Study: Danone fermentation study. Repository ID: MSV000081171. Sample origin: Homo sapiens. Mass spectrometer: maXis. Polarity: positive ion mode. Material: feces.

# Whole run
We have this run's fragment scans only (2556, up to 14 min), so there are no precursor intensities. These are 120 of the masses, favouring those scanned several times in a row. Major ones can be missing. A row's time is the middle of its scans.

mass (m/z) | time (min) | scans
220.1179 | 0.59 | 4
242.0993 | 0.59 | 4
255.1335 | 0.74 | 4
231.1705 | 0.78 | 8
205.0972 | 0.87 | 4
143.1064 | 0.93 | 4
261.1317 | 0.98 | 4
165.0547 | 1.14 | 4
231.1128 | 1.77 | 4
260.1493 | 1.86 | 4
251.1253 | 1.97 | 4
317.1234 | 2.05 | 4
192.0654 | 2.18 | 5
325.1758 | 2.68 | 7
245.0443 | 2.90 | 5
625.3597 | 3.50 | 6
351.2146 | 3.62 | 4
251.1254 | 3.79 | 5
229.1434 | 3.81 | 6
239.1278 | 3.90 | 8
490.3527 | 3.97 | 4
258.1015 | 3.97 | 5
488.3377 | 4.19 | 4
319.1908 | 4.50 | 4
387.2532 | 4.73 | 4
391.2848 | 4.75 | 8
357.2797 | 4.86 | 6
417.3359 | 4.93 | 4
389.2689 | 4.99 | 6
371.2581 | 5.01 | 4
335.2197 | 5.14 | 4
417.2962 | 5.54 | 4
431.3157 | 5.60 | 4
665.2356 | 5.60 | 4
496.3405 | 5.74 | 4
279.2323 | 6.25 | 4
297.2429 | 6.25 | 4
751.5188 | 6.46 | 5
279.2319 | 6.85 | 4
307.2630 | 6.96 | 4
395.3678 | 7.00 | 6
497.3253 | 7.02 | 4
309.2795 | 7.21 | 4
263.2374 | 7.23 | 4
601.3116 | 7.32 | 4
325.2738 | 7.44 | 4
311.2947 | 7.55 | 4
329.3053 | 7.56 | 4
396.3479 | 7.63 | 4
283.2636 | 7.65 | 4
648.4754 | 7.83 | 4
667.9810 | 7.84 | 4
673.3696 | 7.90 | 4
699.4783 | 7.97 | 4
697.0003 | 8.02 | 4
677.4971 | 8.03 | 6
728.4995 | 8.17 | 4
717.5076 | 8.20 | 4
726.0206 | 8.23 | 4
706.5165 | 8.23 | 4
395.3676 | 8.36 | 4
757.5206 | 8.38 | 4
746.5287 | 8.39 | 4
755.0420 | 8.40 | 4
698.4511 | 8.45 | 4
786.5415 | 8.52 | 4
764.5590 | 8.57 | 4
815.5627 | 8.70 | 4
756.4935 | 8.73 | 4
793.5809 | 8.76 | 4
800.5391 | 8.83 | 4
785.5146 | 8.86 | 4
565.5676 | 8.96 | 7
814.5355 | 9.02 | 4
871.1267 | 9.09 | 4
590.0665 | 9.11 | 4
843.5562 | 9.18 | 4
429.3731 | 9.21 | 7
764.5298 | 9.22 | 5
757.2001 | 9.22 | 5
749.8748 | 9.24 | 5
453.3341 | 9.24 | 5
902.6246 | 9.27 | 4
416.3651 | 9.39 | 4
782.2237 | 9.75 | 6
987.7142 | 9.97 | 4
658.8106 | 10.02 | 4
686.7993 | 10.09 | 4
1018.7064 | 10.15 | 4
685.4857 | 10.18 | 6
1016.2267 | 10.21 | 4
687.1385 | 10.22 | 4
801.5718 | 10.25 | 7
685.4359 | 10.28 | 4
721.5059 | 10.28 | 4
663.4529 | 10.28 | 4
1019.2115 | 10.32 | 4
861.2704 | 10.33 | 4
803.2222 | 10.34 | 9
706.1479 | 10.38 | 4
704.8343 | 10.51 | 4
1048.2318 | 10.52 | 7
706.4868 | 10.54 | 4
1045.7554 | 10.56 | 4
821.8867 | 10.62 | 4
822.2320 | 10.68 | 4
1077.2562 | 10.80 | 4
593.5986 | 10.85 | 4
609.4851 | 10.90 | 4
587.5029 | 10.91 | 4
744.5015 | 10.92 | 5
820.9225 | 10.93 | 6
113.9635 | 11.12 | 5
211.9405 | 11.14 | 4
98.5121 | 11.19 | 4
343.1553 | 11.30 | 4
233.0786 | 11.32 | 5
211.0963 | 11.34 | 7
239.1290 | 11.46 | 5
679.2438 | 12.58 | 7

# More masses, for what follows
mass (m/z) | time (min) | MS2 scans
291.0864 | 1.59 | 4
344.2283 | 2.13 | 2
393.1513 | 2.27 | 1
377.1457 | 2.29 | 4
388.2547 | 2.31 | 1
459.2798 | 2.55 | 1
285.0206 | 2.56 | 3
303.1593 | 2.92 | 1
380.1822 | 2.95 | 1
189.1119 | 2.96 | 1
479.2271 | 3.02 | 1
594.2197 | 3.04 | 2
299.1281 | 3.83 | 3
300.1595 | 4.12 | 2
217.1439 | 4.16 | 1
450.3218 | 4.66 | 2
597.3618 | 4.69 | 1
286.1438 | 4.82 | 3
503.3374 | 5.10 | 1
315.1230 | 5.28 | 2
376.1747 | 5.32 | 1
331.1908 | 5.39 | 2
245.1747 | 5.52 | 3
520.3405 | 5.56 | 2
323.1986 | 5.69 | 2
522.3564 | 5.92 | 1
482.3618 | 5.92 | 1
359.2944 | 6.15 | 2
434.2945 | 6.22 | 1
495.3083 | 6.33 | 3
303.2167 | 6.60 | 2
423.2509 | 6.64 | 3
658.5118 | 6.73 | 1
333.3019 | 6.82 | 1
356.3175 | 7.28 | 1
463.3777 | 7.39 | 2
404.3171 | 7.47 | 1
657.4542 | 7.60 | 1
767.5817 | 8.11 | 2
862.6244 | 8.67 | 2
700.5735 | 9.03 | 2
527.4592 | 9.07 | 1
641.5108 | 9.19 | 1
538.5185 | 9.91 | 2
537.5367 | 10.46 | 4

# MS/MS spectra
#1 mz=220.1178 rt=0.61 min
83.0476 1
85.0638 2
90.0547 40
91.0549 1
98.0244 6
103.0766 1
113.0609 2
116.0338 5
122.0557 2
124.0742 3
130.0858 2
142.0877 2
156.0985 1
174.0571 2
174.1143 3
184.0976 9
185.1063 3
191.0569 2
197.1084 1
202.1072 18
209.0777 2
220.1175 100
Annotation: Likely pantothenic acid, CC(C)(CO)C(O)C(=O)NCCC(=O)O (C9H17NO5, [M+H]+). Class: Organooxygen compounds. This scan alone may not settle the call.
Peak formulas, by exact mass:
  220.1175 C9H18NO5+ (precursor)
  202.1072 C9H16NO4+
  184.0976 C9H14NO3+
  116.0338 C4H6NO3+ from *C(=O)NCCC(=O)O
  98.0244 C4H4NO2+
  90.0547 C3H8NO2+
  85.0638 C5H9O+
Chance of each structure for C9H17NO5 [M+H]+:
  87% pantothenic acid, CC(C)(CO)C(O)C(=O)NCCC(=O)O
  13% other

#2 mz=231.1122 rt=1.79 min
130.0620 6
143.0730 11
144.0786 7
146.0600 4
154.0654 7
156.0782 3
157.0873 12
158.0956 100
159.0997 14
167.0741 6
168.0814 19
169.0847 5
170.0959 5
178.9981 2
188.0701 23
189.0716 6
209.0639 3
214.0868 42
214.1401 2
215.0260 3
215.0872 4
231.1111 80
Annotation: Level 3: C13H14N2O2 | [M+H]+ | Tetrahydroharman-3-carboxylic acid or isomer | CC1NC(C(=O)O)Cc2c1[nH]c1ccccc21.
Peak formulas, by exact mass:
  231.1111 C13H15N2O2+ (precursor)
  214.0868 C13H12NO2+
  188.0701 C11H10NO2+
  170.0959 C12H12N+
  168.0814 C12H10N+
  158.0956 C11H12N+
  154.0654 C11H8N+
  146.0600 C9H8NO+
  143.0730 C10H9N+•

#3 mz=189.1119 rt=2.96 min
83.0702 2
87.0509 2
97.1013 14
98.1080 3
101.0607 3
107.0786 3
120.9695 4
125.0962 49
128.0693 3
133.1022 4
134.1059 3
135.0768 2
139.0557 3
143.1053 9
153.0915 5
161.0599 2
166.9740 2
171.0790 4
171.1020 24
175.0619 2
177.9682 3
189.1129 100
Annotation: [M+H]+ of C9H16O4; best candidate, uncertain: Azelaic acid, O=C(O)CCCCCCCC(=O)O.
Peak formulas, by exact mass:
  189.1129 C9H17O4+ (precursor)
  171.1020 C9H15O3+
  153.0915 C9H13O2+
  125.0962 C8H13O+
  97.1013 C7H13+
Chance of each structure for C9H16O4 [M+H]+:
  66% Azelaic acid, O=C(O)CCCCCCCC(=O)O
  34% other

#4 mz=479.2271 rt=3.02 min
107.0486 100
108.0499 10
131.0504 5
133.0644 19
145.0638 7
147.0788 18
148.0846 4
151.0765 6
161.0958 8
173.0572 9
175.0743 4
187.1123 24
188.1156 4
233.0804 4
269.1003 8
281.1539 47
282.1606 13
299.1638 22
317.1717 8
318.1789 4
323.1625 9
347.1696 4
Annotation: Tentatively OCC1OC(OC(CCc2ccc(O)cc2)CC(O)CCc2ccc(O)cc2)C(O)C(O)C1O or a related isomer (C25H34O9, [M+H]+). Class: Diarylheptanoids.
Peak formulas, by exact mass:
  347.1696 C16H27O8+
  299.1638 C19H23O3+
  282.1606 C19H22O2+•
  281.1539 C19H21O2+
  233.0804 C13H13O4+
  187.1123 C13H15O+
  161.0958 C11H13O+
  145.0638 C10H9O+
  133.0644 C9H9O+
  107.0486 C7H7O+
Chance of each structure for C25H34O9 [M+H]+:
  32% OCC1OC(OC(CCc2ccc(O)cc2)CC(O)CCc2ccc(O)cc2)C(O)C(O)C1O
  4% OCC1OC(OC(CCc2ccc(O)cc2)C(O)CCCc2ccc(O)cc2)C(O)C(O)C1O
  64% other

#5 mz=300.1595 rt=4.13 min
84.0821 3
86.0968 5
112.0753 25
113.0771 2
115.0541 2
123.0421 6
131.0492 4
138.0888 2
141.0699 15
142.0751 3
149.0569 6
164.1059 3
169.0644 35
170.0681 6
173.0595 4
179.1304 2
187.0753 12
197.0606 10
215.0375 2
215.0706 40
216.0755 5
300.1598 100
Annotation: [M+H]+ of C18H21NO3; best candidate, uncertain: O=C(C=CC=CC=Cc1ccc(O)c(O)c1)N1CCCCC1.
Peak formulas, by exact mass:
  300.1598 C18H22NO3+ (precursor)
  215.0706 C13H11O3+
  187.0753 C12H11O2+
  173.0595 C11H9O2+
  169.0644 C12H9O+
  164.1059 C10H14NO+
  141.0699 C11H9+
  131.0492 C9H7O+
  115.0541 C9H7+
  112.0753 C6H10NO+
  86.0968 C5H12N+
Chance of each structure for C18H21NO3 [M+H]+:
  65% O=C(C=CC=CC=Cc1ccc(O)c(O)c1)N1CCCCC1
  35% other

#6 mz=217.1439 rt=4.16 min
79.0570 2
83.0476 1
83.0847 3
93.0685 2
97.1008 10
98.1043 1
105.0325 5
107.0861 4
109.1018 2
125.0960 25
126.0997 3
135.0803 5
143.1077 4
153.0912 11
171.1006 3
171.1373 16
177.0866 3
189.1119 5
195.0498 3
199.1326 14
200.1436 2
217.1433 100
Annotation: [M+H]+ of C11H20O4; best candidate, uncertain: azelaic acid monoethyl ester, CCOC(=O)CCCCCCCC(=O)O.
Peak formulas, by exact mass:
  217.1433 C11H21O4+ (precursor)
  199.1326 C11H19O3+
  189.1119 C9H17O4+
  171.1373 C10H19O2+
  171.1006 C9H15O3+
  153.0912 C9H13O2+
  135.0803 C9H11O+
  125.0960 C8H13O+
  109.1018 C8H13+
  107.0861 C8H11+
  105.0325 C7H5O+
  97.1008 C7H13+
  83.0847 C6H11+
Chance of each structure for C11H20O4 [M+H]+:
  51% azelaic acid monoethyl ester, CCOC(=O)CCCCCCCC(=O)O
  3% Undecanedioic acid, O=C(O)CCCCCCCCCC(=O)O
  46% other

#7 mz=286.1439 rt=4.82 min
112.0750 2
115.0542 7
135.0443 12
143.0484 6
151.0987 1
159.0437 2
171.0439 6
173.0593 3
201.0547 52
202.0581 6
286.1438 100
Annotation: Putatively Piperine (C17H19NO3, [M+H]+): O=C(C=CC=Cc1ccc2c(c1)OCO2)N1CCCCC1. Compound class: Alkaloids and derivatives.
Peak formulas, by exact mass:
  286.1438 C17H20NO3+ (precursor)
  201.0547 C12H9O3+ from *C(=O)C=CC=Cc1ccc2c(c1)OCO2
  173.0593 C11H9O2+ from *C=CC=Cc1ccc2c(c1)OCO2
  171.0439 C11H7O2+
  159.0437 C10H7O2+
  143.0484 C10H7O+
  135.0443 C8H7O2+
  115.0542 C9H7+
  112.0750 C6H10NO+ from *C(=O)N1CCCCC1

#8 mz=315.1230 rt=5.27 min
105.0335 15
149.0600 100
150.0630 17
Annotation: [M+H]+ of C18H18O5; best candidate, uncertain: Diethylene glycol dibenzoate, O=C(OCCOCCOC(=O)c1ccccc1)c1ccccc1.
Peak formulas, by exact mass:
  149.0600 C9H9O2+
  105.0335 C7H5O+
Chance of each structure for C18H18O5 [M+H]+:
  62% Diethylene glycol dibenzoate, O=C(OCCOCCOC(=O)c1ccccc1)c1ccccc1
  38% other

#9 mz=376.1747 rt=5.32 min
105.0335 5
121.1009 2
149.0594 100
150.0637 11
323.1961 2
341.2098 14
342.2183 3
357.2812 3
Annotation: [M+NH4]+ of C20H22O6; best candidate, uncertain: Triethylene glycol dibenzoate, O=C(OCCOCCOCCOC(=O)c1ccccc1)c1ccccc1. This scan alone may not settle the call.
Peak formulas, by exact mass:
  149.0594 C9H9O2+
  105.0335 C7H5O+
Chance of each structure for C20H22O6 [M+NH4]+:
  62% Triethylene glycol dibenzoate, O=C(OCCOCCOCCOC(=O)c1ccccc1)c1ccccc1
  38% other

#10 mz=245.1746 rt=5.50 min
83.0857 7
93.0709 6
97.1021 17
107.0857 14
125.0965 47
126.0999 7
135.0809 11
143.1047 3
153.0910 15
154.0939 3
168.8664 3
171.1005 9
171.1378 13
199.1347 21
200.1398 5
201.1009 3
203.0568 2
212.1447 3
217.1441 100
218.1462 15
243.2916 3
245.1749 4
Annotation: Diethyl azelate, C13H24O4, [M+H]+, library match (level 2). SMILES CCOC(=O)CCCCCCCC(=O)OCC.
Peak formulas, by exact mass:
  245.1749 C13H25O4+ (precursor)
  217.1441 C11H21O4+
  171.1378 C10H19O2+ from *CCCCCCCC(=O)OCC
  171.1005 C9H15O3+
  125.0965 C8H13O+
  107.0857 C8H11+
  97.1021 C7H13+
  83.0857 C6H11+

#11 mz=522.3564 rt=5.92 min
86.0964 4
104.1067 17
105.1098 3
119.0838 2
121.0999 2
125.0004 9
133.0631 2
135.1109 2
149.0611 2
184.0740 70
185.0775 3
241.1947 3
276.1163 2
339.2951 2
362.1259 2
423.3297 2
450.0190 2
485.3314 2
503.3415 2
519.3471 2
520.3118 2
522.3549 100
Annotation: lysophosphatidylcholine; LPC 18:1; C26H52NO7P; [M+H]+.
Peak formulas, by exact mass:
  522.3549 C26H53NO7P+ (precursor)
  184.0740 C5H15NO4P+
  125.0004 C2H6O4P+
  104.1067 C5H14NO+
  86.0964 C5H12N+

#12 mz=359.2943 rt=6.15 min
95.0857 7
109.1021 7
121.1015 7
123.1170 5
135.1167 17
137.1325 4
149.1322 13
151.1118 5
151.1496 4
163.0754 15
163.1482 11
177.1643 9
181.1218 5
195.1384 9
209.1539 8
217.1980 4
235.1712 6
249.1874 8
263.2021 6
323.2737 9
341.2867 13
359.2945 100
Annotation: [M+H-H2O]+ of C24H40O3; best candidate, uncertain: Lithocholic acid, CC(CCC(=O)O)C1CCC2C3CCC4CC(O)CCC4(C)C3CCC12C. Class: Steroids and steroid derivatives.
Peak formulas, by exact mass:
  359.2945 C24H39O2+ (precursor)
  323.2737 C24H35+
  209.1539 C13H21O2+
  195.1384 C12H19O2+
  181.1218 C11H17O2+
  177.1643 C13H21+
  163.1482 C12H19+
  163.0754 C10H11O2+
  151.1118 C10H15O+
  149.1322 C11H17+
  137.1325 C10H17+
  135.1167 C10H15+
  123.1170 C9H15+
  121.1015 C9H13+
  109.1021 C8H13+
  95.0857 C7H11+
Chance of each structure for C24H40O3 [M+H-H2O]+:
  52% Lithocholic acid, CC(CCC(=O)O)C1CCC2C3CCC4CC(O)CCC4(C)C3CCC12C
  4% CC(CCC(=O)O)C1CCC2C3CCC4(O)CCCCC4(C)C3CCC12C
  4% CC(CCC(=O)O)C1CCC2C3CCC4CCCC(O)C4(C)C3CCC12C
  40% other

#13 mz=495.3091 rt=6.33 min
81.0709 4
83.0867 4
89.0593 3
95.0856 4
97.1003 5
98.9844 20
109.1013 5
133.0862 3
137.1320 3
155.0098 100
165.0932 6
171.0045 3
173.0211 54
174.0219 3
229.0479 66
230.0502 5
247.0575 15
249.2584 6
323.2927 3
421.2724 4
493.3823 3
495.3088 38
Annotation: Likely the lipid LPG O-18:2 (C24H47O8P, [M+H]+).
Peak formulas, by exact mass:
  495.3088 C24H48O8P+ (precursor)
  421.2724 C21H42O6P+
  249.2584 C18H33+
  247.0575 C6H16O8P+
  229.0479 C6H14O7P+
  173.0211 C3H10O6P+
  155.0098 C3H8O5P+
  109.1013 C8H13+
  98.9844 H4O4P+
  97.1003 C7H13+
  95.0856 C7H11+

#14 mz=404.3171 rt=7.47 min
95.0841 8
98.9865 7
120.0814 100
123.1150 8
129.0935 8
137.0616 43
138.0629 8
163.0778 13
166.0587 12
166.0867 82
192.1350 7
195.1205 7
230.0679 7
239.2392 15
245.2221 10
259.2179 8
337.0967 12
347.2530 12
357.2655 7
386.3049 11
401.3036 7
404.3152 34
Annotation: Tentatively Phe-C16:0, CCCCCCCCCCCCCCCC(=O)NC(Cc1ccccc1)C(=O)O or a related isomer (C25H41NO3, [M+H]+). Class: Carboxylic acids and derivatives.
Peak formulas, by exact mass:
  404.3152 C25H42NO3+ (precursor)
  386.3049 C25H40NO2+
  166.0867 C9H12NO2+
  120.0814 C8H10N+

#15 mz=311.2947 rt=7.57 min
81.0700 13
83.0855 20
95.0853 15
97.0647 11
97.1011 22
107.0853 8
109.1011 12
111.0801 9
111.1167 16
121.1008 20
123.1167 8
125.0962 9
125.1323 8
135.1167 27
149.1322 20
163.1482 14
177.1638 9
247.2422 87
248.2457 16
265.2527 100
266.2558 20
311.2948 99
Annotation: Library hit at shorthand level: FA 18:1 ethyl ester | C20H38O2 | [M+H]+. Compound class: fatty acid ester.
Peak formulas, by exact mass:
  311.2948 C20H39O2+ (precursor)
  265.2527 C18H33O+
  247.2422 C18H31+
  163.1482 C12H19+
  149.1322 C11H17+
  135.1167 C10H15+
  125.1323 C9H17+
  125.0962 C8H13O+
  123.1167 C9H15+
  121.1008 C9H13+
  111.1167 C8H15+
  111.0801 C7H11O+
  109.1011 C8H13+
  107.0853 C8H11+
  97.1011 C7H13+
  97.0647 C6H9O+
  95.0853 C7H11+
  83.0855 C6H11+
  81.0700 C6H9+

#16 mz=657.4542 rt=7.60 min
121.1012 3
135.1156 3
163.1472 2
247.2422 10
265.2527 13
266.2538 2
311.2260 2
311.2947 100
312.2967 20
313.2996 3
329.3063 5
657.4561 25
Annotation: Tentatively CCCCCCCCC=CCCCCCCCC(=O)OCCOCCOCCOCCOCCOCCOCCOCCO or a related isomer (C34H66O10, [M+Na]+). Class: Fatty Acyls. Another ion of the same compound would help confirm this.
Peak formulas, by exact mass:
  657.4561 C34H66NaO10+ (precursor)
  329.3063 C20H41O3+
  311.2947 C20H39O2+
  265.2527 C18H33O+
  247.2422 C18H31+

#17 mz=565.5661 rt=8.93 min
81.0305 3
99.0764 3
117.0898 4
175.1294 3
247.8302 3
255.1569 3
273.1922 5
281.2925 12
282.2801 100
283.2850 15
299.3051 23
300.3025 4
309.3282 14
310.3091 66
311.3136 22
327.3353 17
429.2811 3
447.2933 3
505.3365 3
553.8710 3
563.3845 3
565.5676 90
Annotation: Likely N-[2-(hexadecanoylamino)ethyl]octadecanamide, CCCCCCCCCCCCCCCCCC(=O)NCCNC(=O)CCCCCCCCCCCCCCC or a close isomer (C36H72N2O2, [M+H]+). This scan alone may not settle the call.
Peak formulas, by exact mass:
  565.5676 C36H73N2O2+ (precursor)
  327.3353 C20H43N2O+
  310.3091 C20H40NO+
  299.3051 C18H39N2O+
  282.2801 C18H36NO+

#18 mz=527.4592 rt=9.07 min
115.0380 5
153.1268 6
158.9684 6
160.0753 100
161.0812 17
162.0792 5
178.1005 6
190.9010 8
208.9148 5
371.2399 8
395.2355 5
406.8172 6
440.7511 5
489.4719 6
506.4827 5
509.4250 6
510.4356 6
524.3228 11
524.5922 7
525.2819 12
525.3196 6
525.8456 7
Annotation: Likely N-lignoceroyl-5-hydroxytryptamide, CCCCCCCCCCCCCCCCCCCCCCCC(=O)NCCc1c[nH]c2ccc(O)cc12 or a close isomer (C34H58N2O2, [M+H]+).
Peak formulas, by exact mass:
  160.0753 C10H10NO+
  153.1268 C10H17O+
Chance of each structure for C34H58N2O2 [M+H]+:
  45% N-lignoceroyl-5-hydroxytryptamide, CCCCCCCCCCCCCCCCCCCCCCCC(=O)NCCc1c[nH]c2ccc(O)cc12
  55% other

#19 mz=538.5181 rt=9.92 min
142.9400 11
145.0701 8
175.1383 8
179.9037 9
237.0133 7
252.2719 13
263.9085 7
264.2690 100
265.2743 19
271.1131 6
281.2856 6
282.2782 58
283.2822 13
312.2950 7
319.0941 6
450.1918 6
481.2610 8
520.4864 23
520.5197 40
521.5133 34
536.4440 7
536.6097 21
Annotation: Fragments are those of a ceramide. Mass fits Cer 18:1;O2/16:0, C34H67NO3, as [M+H]+.
Peak formulas, by exact mass:
  282.2782 C18H36NO+
  264.2690 C18H34N+

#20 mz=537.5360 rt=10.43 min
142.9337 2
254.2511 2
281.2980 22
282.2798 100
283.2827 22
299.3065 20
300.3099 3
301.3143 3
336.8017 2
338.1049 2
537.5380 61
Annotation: Tentatively N-[2-(hexadecanoylamino)ethyl]hexadecanamide, CCCCCCCCCCCCCCCC(=O)NCCNC(=O)CCCCCCCCCCCCCCC or a related isomer (C34H68N2O2, [M+H]+). This scan alone may not settle the call.
Peak formulas, by exact mass:
  537.5380 C34H69N2O2+ (precursor)
  299.3065 C18H39N2O+
  282.2798 C18H36NO+

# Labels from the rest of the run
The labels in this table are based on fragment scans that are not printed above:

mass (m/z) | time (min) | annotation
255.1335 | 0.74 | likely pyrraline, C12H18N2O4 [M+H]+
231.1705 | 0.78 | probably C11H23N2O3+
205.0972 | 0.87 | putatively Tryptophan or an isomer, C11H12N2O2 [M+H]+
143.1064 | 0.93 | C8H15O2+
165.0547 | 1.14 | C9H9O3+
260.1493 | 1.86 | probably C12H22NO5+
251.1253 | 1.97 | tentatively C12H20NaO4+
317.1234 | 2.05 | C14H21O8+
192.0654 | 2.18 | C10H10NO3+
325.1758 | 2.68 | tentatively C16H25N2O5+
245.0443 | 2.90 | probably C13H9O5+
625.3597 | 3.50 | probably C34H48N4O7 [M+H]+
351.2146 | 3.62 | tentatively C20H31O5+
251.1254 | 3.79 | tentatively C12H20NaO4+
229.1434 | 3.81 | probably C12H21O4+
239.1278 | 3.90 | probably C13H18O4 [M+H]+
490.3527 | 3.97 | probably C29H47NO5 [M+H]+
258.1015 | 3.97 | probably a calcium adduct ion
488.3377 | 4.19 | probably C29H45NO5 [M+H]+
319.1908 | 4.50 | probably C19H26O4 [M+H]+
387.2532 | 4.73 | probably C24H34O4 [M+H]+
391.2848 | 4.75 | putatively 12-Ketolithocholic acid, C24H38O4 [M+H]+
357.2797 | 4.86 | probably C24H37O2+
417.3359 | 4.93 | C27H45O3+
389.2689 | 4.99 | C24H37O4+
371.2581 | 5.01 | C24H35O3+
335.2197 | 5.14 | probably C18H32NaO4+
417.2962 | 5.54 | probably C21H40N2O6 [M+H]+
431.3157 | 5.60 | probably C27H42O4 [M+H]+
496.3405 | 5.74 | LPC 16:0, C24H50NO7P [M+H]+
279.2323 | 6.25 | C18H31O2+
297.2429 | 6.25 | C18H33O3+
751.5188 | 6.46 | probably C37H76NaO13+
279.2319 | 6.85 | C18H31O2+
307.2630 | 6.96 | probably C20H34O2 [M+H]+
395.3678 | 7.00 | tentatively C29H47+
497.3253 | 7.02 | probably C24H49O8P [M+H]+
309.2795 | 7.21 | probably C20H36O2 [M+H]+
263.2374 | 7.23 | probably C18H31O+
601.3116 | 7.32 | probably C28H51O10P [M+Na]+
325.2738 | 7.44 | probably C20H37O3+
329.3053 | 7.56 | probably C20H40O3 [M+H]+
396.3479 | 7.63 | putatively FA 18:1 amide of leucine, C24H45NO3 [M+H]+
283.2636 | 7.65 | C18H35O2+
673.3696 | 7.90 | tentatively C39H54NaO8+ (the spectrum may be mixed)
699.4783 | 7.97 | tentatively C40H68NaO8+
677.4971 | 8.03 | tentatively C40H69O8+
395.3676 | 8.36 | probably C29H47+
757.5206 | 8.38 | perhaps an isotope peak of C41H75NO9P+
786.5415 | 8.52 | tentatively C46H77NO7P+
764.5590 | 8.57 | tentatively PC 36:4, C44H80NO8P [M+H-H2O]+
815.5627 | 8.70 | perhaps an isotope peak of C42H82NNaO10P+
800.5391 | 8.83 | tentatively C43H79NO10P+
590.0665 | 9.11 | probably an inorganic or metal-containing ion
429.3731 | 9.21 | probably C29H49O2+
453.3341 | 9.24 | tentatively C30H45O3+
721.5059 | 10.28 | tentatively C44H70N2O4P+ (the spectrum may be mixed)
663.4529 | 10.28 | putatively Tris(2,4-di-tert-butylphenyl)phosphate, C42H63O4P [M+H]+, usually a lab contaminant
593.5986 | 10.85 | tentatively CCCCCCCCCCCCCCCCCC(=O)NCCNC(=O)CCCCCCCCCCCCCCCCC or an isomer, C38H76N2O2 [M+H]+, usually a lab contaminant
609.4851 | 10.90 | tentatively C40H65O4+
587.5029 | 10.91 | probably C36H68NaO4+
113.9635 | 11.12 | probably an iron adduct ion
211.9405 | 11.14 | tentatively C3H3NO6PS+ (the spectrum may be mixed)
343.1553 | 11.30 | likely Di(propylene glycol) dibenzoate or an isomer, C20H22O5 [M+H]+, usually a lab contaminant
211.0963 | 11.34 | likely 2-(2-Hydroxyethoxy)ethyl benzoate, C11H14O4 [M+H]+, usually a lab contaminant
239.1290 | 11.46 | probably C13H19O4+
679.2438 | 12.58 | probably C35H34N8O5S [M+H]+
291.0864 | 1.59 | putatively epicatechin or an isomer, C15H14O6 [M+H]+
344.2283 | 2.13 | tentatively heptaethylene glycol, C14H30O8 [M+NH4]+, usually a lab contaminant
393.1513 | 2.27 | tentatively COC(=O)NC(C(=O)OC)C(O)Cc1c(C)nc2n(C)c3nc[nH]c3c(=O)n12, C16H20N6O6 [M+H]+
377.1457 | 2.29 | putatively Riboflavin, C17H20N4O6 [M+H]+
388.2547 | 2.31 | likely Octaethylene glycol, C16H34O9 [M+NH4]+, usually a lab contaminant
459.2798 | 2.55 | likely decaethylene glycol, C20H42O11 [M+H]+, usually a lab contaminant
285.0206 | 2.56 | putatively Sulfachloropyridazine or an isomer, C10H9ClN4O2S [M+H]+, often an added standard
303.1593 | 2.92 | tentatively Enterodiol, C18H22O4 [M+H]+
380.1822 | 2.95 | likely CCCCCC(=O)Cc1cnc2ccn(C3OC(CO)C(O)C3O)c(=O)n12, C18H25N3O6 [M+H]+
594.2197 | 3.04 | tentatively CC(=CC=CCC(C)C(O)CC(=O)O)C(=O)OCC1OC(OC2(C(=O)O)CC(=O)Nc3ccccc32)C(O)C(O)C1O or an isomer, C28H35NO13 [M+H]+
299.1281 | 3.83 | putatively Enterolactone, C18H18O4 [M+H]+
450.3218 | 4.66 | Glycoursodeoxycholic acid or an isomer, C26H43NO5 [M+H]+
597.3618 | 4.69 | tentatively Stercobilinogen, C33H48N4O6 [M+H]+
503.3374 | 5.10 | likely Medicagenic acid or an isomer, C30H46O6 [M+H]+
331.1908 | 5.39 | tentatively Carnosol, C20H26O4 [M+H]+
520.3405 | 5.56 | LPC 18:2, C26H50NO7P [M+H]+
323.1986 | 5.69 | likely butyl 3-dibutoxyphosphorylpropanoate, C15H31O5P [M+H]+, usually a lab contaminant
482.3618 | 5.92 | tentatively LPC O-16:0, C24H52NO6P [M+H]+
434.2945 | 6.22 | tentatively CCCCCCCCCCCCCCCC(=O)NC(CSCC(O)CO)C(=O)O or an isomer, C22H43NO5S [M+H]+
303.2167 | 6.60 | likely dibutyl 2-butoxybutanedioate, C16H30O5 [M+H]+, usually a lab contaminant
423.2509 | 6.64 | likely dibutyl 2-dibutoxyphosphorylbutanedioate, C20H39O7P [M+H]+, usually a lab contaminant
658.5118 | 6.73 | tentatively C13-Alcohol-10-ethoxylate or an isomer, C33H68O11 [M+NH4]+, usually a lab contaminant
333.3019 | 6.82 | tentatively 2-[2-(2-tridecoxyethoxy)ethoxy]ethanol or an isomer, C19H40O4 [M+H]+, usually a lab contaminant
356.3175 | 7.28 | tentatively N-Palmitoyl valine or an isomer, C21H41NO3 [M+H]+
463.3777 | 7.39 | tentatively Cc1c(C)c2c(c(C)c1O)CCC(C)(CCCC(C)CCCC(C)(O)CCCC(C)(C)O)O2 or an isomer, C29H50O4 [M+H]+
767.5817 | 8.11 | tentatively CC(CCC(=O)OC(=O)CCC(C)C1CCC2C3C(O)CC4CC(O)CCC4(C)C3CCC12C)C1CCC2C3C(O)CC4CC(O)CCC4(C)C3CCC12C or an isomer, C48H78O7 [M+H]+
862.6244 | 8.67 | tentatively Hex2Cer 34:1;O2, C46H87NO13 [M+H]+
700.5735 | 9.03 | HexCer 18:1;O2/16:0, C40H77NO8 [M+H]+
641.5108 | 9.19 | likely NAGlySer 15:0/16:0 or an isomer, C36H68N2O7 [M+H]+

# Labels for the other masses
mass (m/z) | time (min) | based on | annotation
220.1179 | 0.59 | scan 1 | likely pantothenic acid, C9H17NO5 [M+H]+
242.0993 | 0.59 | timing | probably [M+Na]+ of the molecule that gives 220.1179 (likely pantothenic acid)
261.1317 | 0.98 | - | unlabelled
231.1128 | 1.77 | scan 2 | tentatively Tetrahydroharman-3-carboxylic acid or an isomer, C13H14N2O2 [M+H]+
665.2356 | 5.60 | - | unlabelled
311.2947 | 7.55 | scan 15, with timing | putatively FA 18:1 ethyl ester, C20H38O2 [M+H]+, though it may just be [M+H-H2O]+ of the molecule that gives 329.3053 (C20H40O3)
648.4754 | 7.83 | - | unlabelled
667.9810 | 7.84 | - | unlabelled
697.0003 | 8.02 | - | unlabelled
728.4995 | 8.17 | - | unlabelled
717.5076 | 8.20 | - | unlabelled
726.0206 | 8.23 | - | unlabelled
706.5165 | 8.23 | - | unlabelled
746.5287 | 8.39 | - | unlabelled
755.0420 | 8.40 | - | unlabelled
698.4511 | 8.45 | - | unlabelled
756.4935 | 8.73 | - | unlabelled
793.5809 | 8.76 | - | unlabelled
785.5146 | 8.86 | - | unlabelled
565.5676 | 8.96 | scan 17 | likely N-[2-(hexadecanoylamino)ethyl]octadecanamide or an isomer, C36H72N2O2 [M+H]+, usually a lab contaminant
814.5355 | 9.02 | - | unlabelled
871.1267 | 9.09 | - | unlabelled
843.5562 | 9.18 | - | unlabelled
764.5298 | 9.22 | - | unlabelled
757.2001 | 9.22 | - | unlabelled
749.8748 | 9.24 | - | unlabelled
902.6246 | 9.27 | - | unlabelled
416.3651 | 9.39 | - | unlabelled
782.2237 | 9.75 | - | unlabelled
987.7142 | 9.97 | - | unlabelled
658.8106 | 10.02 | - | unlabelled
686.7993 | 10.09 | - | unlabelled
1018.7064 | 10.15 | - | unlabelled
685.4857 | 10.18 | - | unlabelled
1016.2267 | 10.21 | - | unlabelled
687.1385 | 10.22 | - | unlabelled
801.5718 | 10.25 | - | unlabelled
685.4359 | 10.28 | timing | probably [M+Na]+ of the molecule that gives 663.4529 (putatively Tris(2,4-di-tert-butylphenyl)phosphate), usually a lab contaminant
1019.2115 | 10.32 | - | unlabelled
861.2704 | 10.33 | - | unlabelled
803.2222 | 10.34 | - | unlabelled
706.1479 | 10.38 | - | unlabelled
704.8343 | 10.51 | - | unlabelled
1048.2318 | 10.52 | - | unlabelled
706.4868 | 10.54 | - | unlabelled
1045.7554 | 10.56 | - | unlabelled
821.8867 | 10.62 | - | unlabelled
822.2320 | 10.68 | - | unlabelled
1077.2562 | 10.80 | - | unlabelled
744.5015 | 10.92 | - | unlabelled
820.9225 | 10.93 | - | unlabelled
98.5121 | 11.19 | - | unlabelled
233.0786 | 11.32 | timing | probably [M+Na]+ of the molecule that gives 211.0963 (likely 2-(2-Hydroxyethoxy)ethyl benzoate), usually a lab contaminant
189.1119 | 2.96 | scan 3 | tentatively Azelaic acid, C9H16O4 [M+H]+
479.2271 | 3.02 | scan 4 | tentatively OCC1OC(OC(CCc2ccc(O)cc2)CC(O)CCc2ccc(O)cc2)C(O)C(O)C1O or an isomer, C25H34O9 [M+H]+
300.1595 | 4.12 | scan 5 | tentatively O=C(C=CC=CC=Cc1ccc(O)c(O)c1)N1CCCCC1, C18H21NO3 [M+H]+
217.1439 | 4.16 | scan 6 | tentatively azelaic acid monoethyl ester, C11H20O4 [M+H]+
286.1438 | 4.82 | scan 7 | putatively Piperine, C17H19NO3 [M+H]+
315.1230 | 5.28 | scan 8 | tentatively Diethylene glycol dibenzoate, C18H18O5 [M+H]+, usually a lab contaminant
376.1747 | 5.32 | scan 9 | tentatively Triethylene glycol dibenzoate, C20H22O6 [M+NH4]+, usually a lab contaminant
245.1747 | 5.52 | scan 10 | putatively Diethyl azelate, C13H24O4 [M+H]+, usually a lab contaminant
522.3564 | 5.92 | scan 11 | LPC 18:1, C26H52NO7P [M+H]+
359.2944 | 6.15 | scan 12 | tentatively Lithocholic acid, C24H40O3 [M+H-H2O]+
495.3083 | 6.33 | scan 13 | likely LPG O-18:2, C24H47O8P [M+H]+
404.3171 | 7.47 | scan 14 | tentatively Phe-C16:0 or an isomer, C25H41NO3 [M+H]+
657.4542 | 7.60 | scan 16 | tentatively CCCCCCCCC=CCCCCCCCC(=O)OCCOCCOCCOCCOCCOCCOCCOCCO or an isomer, C34H66O10 [M+Na]+, usually a lab contaminant
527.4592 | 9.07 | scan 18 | likely N-lignoceroyl-5-hydroxytryptamide or an isomer, C34H58N2O2 [M+H]+
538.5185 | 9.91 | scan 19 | Cer 18:1;O2/16:0, C34H67NO3 [M+H]+
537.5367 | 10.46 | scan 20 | tentatively N-[2-(hexadecanoylamino)ethyl]hexadecanamide or an isomer, C34H68N2O2 [M+H]+, usually a lab contaminant

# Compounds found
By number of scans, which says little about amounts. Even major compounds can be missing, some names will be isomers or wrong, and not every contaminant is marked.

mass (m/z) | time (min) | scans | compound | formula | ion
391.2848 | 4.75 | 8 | putatively 12-Ketolithocholic acid | C24H38O4 | [M+H]+
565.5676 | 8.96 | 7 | likely N-[2-(hexadecanoylamino)ethyl]octadecanamide or an isomer, usually a lab contaminant | C36H72N2O2 | [M+H]+
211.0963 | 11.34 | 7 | likely 2-(2-Hydroxyethoxy)ethyl benzoate, usually a lab contaminant | C11H14O4 | [M+H]+
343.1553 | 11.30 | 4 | likely Di(propylene glycol) dibenzoate or an isomer, usually a lab contaminant | C20H22O5 | [M+H]+
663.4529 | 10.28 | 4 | putatively Tris(2,4-di-tert-butylphenyl)phosphate, usually a lab contaminant | C42H63O4P | [M+H]+
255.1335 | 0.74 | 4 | likely pyrraline | C12H18N2O4 | [M+H]+
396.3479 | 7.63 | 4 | putatively FA 18:1 amide of leucine | C24H45NO3 | [M+H]+
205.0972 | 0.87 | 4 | putatively Tryptophan or an isomer | C11H12N2O2 | [M+H]+
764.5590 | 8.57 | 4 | tentatively PC 36:4 | C44H80NO8P | [M+H-H2O]+
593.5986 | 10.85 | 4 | tentatively CCCCCCCCCCCCCCCCCC(=O)NCCNC(=O)CCCCCCCCCCCCCCCCC or an isomer, usually a lab contaminant | C38H76N2O2 | [M+H]+
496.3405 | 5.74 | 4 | LPC 16:0 | C24H50NO7P | [M+H]+
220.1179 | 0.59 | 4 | likely pantothenic acid | C9H17NO5 | [M+H]+
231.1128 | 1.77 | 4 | tentatively Tetrahydroharman-3-carboxylic acid or an isomer | C13H14N2O2 | [M+H]+
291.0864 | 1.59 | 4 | putatively epicatechin or an isomer | C15H14O6 | [M+H]+
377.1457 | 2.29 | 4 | putatively Riboflavin | C17H20N4O6 | [M+H]+
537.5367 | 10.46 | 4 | tentatively N-[2-(hexadecanoylamino)ethyl]hexadecanamide or an isomer, usually a lab contaminant | C34H68N2O2 | [M+H]+
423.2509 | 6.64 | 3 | likely dibutyl 2-dibutoxyphosphorylbutanedioate, usually a lab contaminant | C20H39O7P | [M+H]+
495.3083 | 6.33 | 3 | likely LPG O-18:2 | C24H47O8P | [M+H]+
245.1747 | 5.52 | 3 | putatively Diethyl azelate, usually a lab contaminant | C13H24O4 | [M+H]+
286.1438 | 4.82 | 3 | putatively Piperine | C17H19NO3 | [M+H]+
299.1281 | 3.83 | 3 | putatively Enterolactone | C18H18O4 | [M+H]+
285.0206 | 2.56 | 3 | putatively Sulfachloropyridazine or an isomer, often an added standard | C10H9ClN4O2S | [M+H]+
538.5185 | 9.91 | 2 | Cer 18:1;O2/16:0 | C34H67NO3 | [M+H]+
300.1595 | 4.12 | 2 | tentatively O=C(C=CC=CC=Cc1ccc(O)c(O)c1)N1CCCCC1 | C18H21NO3 | [M+H]+
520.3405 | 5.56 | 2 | LPC 18:2 | C26H50NO7P | [M+H]+
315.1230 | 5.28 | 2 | tentatively Diethylene glycol dibenzoate, usually a lab contaminant | C18H18O5 | [M+H]+
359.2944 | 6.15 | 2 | tentatively Lithocholic acid | C24H40O3 | [M+H-H2O]+
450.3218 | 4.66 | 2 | Glycoursodeoxycholic acid or an isomer | C26H43NO5 | [M+H]+
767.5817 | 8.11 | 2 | tentatively CC(CCC(=O)OC(=O)CCC(C)C1CCC2C3C(O)CC4CC(O)CCC4(C)C3CCC12C)C1CCC2C3C(O)CC4CC(O)CCC4(C)C3CCC12C or an isomer | C48H78O7 | [M+H]+
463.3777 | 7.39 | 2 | tentatively Cc1c(C)c2c(c(C)c1O)CCC(C)(CCCC(C)CCCC(C)(O)CCCC(C)(C)O)O2 or an isomer | C29H50O4 | [M+H]+
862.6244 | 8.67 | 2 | tentatively Hex2Cer 34:1;O2 | C46H87NO13 | [M+H]+
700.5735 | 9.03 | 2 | HexCer 18:1;O2/16:0 | C40H77NO8 | [M+H]+
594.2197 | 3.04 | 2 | tentatively CC(=CC=CCC(C)C(O)CC(=O)O)C(=O)OCC1OC(OC2(C(=O)O)CC(=O)Nc3ccccc32)C(O)C(O)C1O or an isomer | C28H35NO13 | [M+H]+
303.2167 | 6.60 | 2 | likely dibutyl 2-butoxybutanedioate, usually a lab contaminant | C16H30O5 | [M+H]+
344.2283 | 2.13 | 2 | tentatively heptaethylene glycol, usually a lab contaminant | C14H30O8 | [M+NH4]+
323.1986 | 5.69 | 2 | likely butyl 3-dibutoxyphosphorylpropanoate, usually a lab contaminant | C15H31O5P | [M+H]+
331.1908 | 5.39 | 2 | tentatively Carnosol | C20H26O4 | [M+H]+
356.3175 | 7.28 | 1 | tentatively N-Palmitoyl valine or an isomer | C21H41NO3 | [M+H]+
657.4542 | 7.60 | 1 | tentatively CCCCCCCCC=CCCCCCCCC(=O)OCCOCCOCCOCCOCCOCCOCCOCCO or an isomer, usually a lab contaminant | C34H66O10 | [M+Na]+
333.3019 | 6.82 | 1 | tentatively 2-[2-(2-tridecoxyethoxy)ethoxy]ethanol or an isomer, usually a lab contaminant | C19H40O4 | [M+H]+
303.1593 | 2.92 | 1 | tentatively Enterodiol | C18H22O4 | [M+H]+
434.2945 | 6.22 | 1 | tentatively CCCCCCCCCCCCCCCC(=O)NC(CSCC(O)CO)C(=O)O or an isomer | C22H43NO5S | [M+H]+
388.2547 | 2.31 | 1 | likely Octaethylene glycol, usually a lab contaminant | C16H34O9 | [M+NH4]+
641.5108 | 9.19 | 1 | likely NAGlySer 15:0/16:0 or an isomer | C36H68N2O7 | [M+H]+
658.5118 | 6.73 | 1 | tentatively C13-Alcohol-10-ethoxylate or an isomer, usually a lab contaminant | C33H68O11 | [M+NH4]+
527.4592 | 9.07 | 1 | likely N-lignoceroyl-5-hydroxytryptamide or an isomer | C34H58N2O2 | [M+H]+
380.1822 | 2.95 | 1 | likely CCCCCC(=O)Cc1cnc2ccn(C3OC(CO)C(O)C3O)c(=O)n12 | C18H25N3O6 | [M+H]+
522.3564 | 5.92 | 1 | LPC 18:1 | C26H52NO7P | [M+H]+
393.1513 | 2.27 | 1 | tentatively COC(=O)NC(C(=O)OC)C(O)Cc1c(C)nc2n(C)c3nc[nH]c3c(=O)n12 | C16H20N6O6 | [M+H]+
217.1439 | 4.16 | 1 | tentatively azelaic acid monoethyl ester | C11H20O4 | [M+H]+
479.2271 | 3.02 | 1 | tentatively OCC1OC(OC(CCc2ccc(O)cc2)CC(O)CCc2ccc(O)cc2)C(O)C(O)C1O or an isomer | C25H34O9 | [M+H]+
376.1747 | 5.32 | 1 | tentatively Triethylene glycol dibenzoate, usually a lab contaminant | C20H22O6 | [M+NH4]+
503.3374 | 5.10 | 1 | likely Medicagenic acid or an isomer | C30H46O6 | [M+H]+
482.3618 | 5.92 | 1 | tentatively LPC O-16:0 | C24H52NO6P | [M+H]+
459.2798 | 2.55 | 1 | likely decaethylene glycol, usually a lab contaminant | C20H42O11 | [M+H]+
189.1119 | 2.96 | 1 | tentatively Azelaic acid | C9H16O4 | [M+H]+
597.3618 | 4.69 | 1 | tentatively Stercobilinogen | C33H48N4O6 | [M+H]+
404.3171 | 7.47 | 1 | tentatively Phe-C16:0 or an isomer | C25H41NO3 | [M+H]+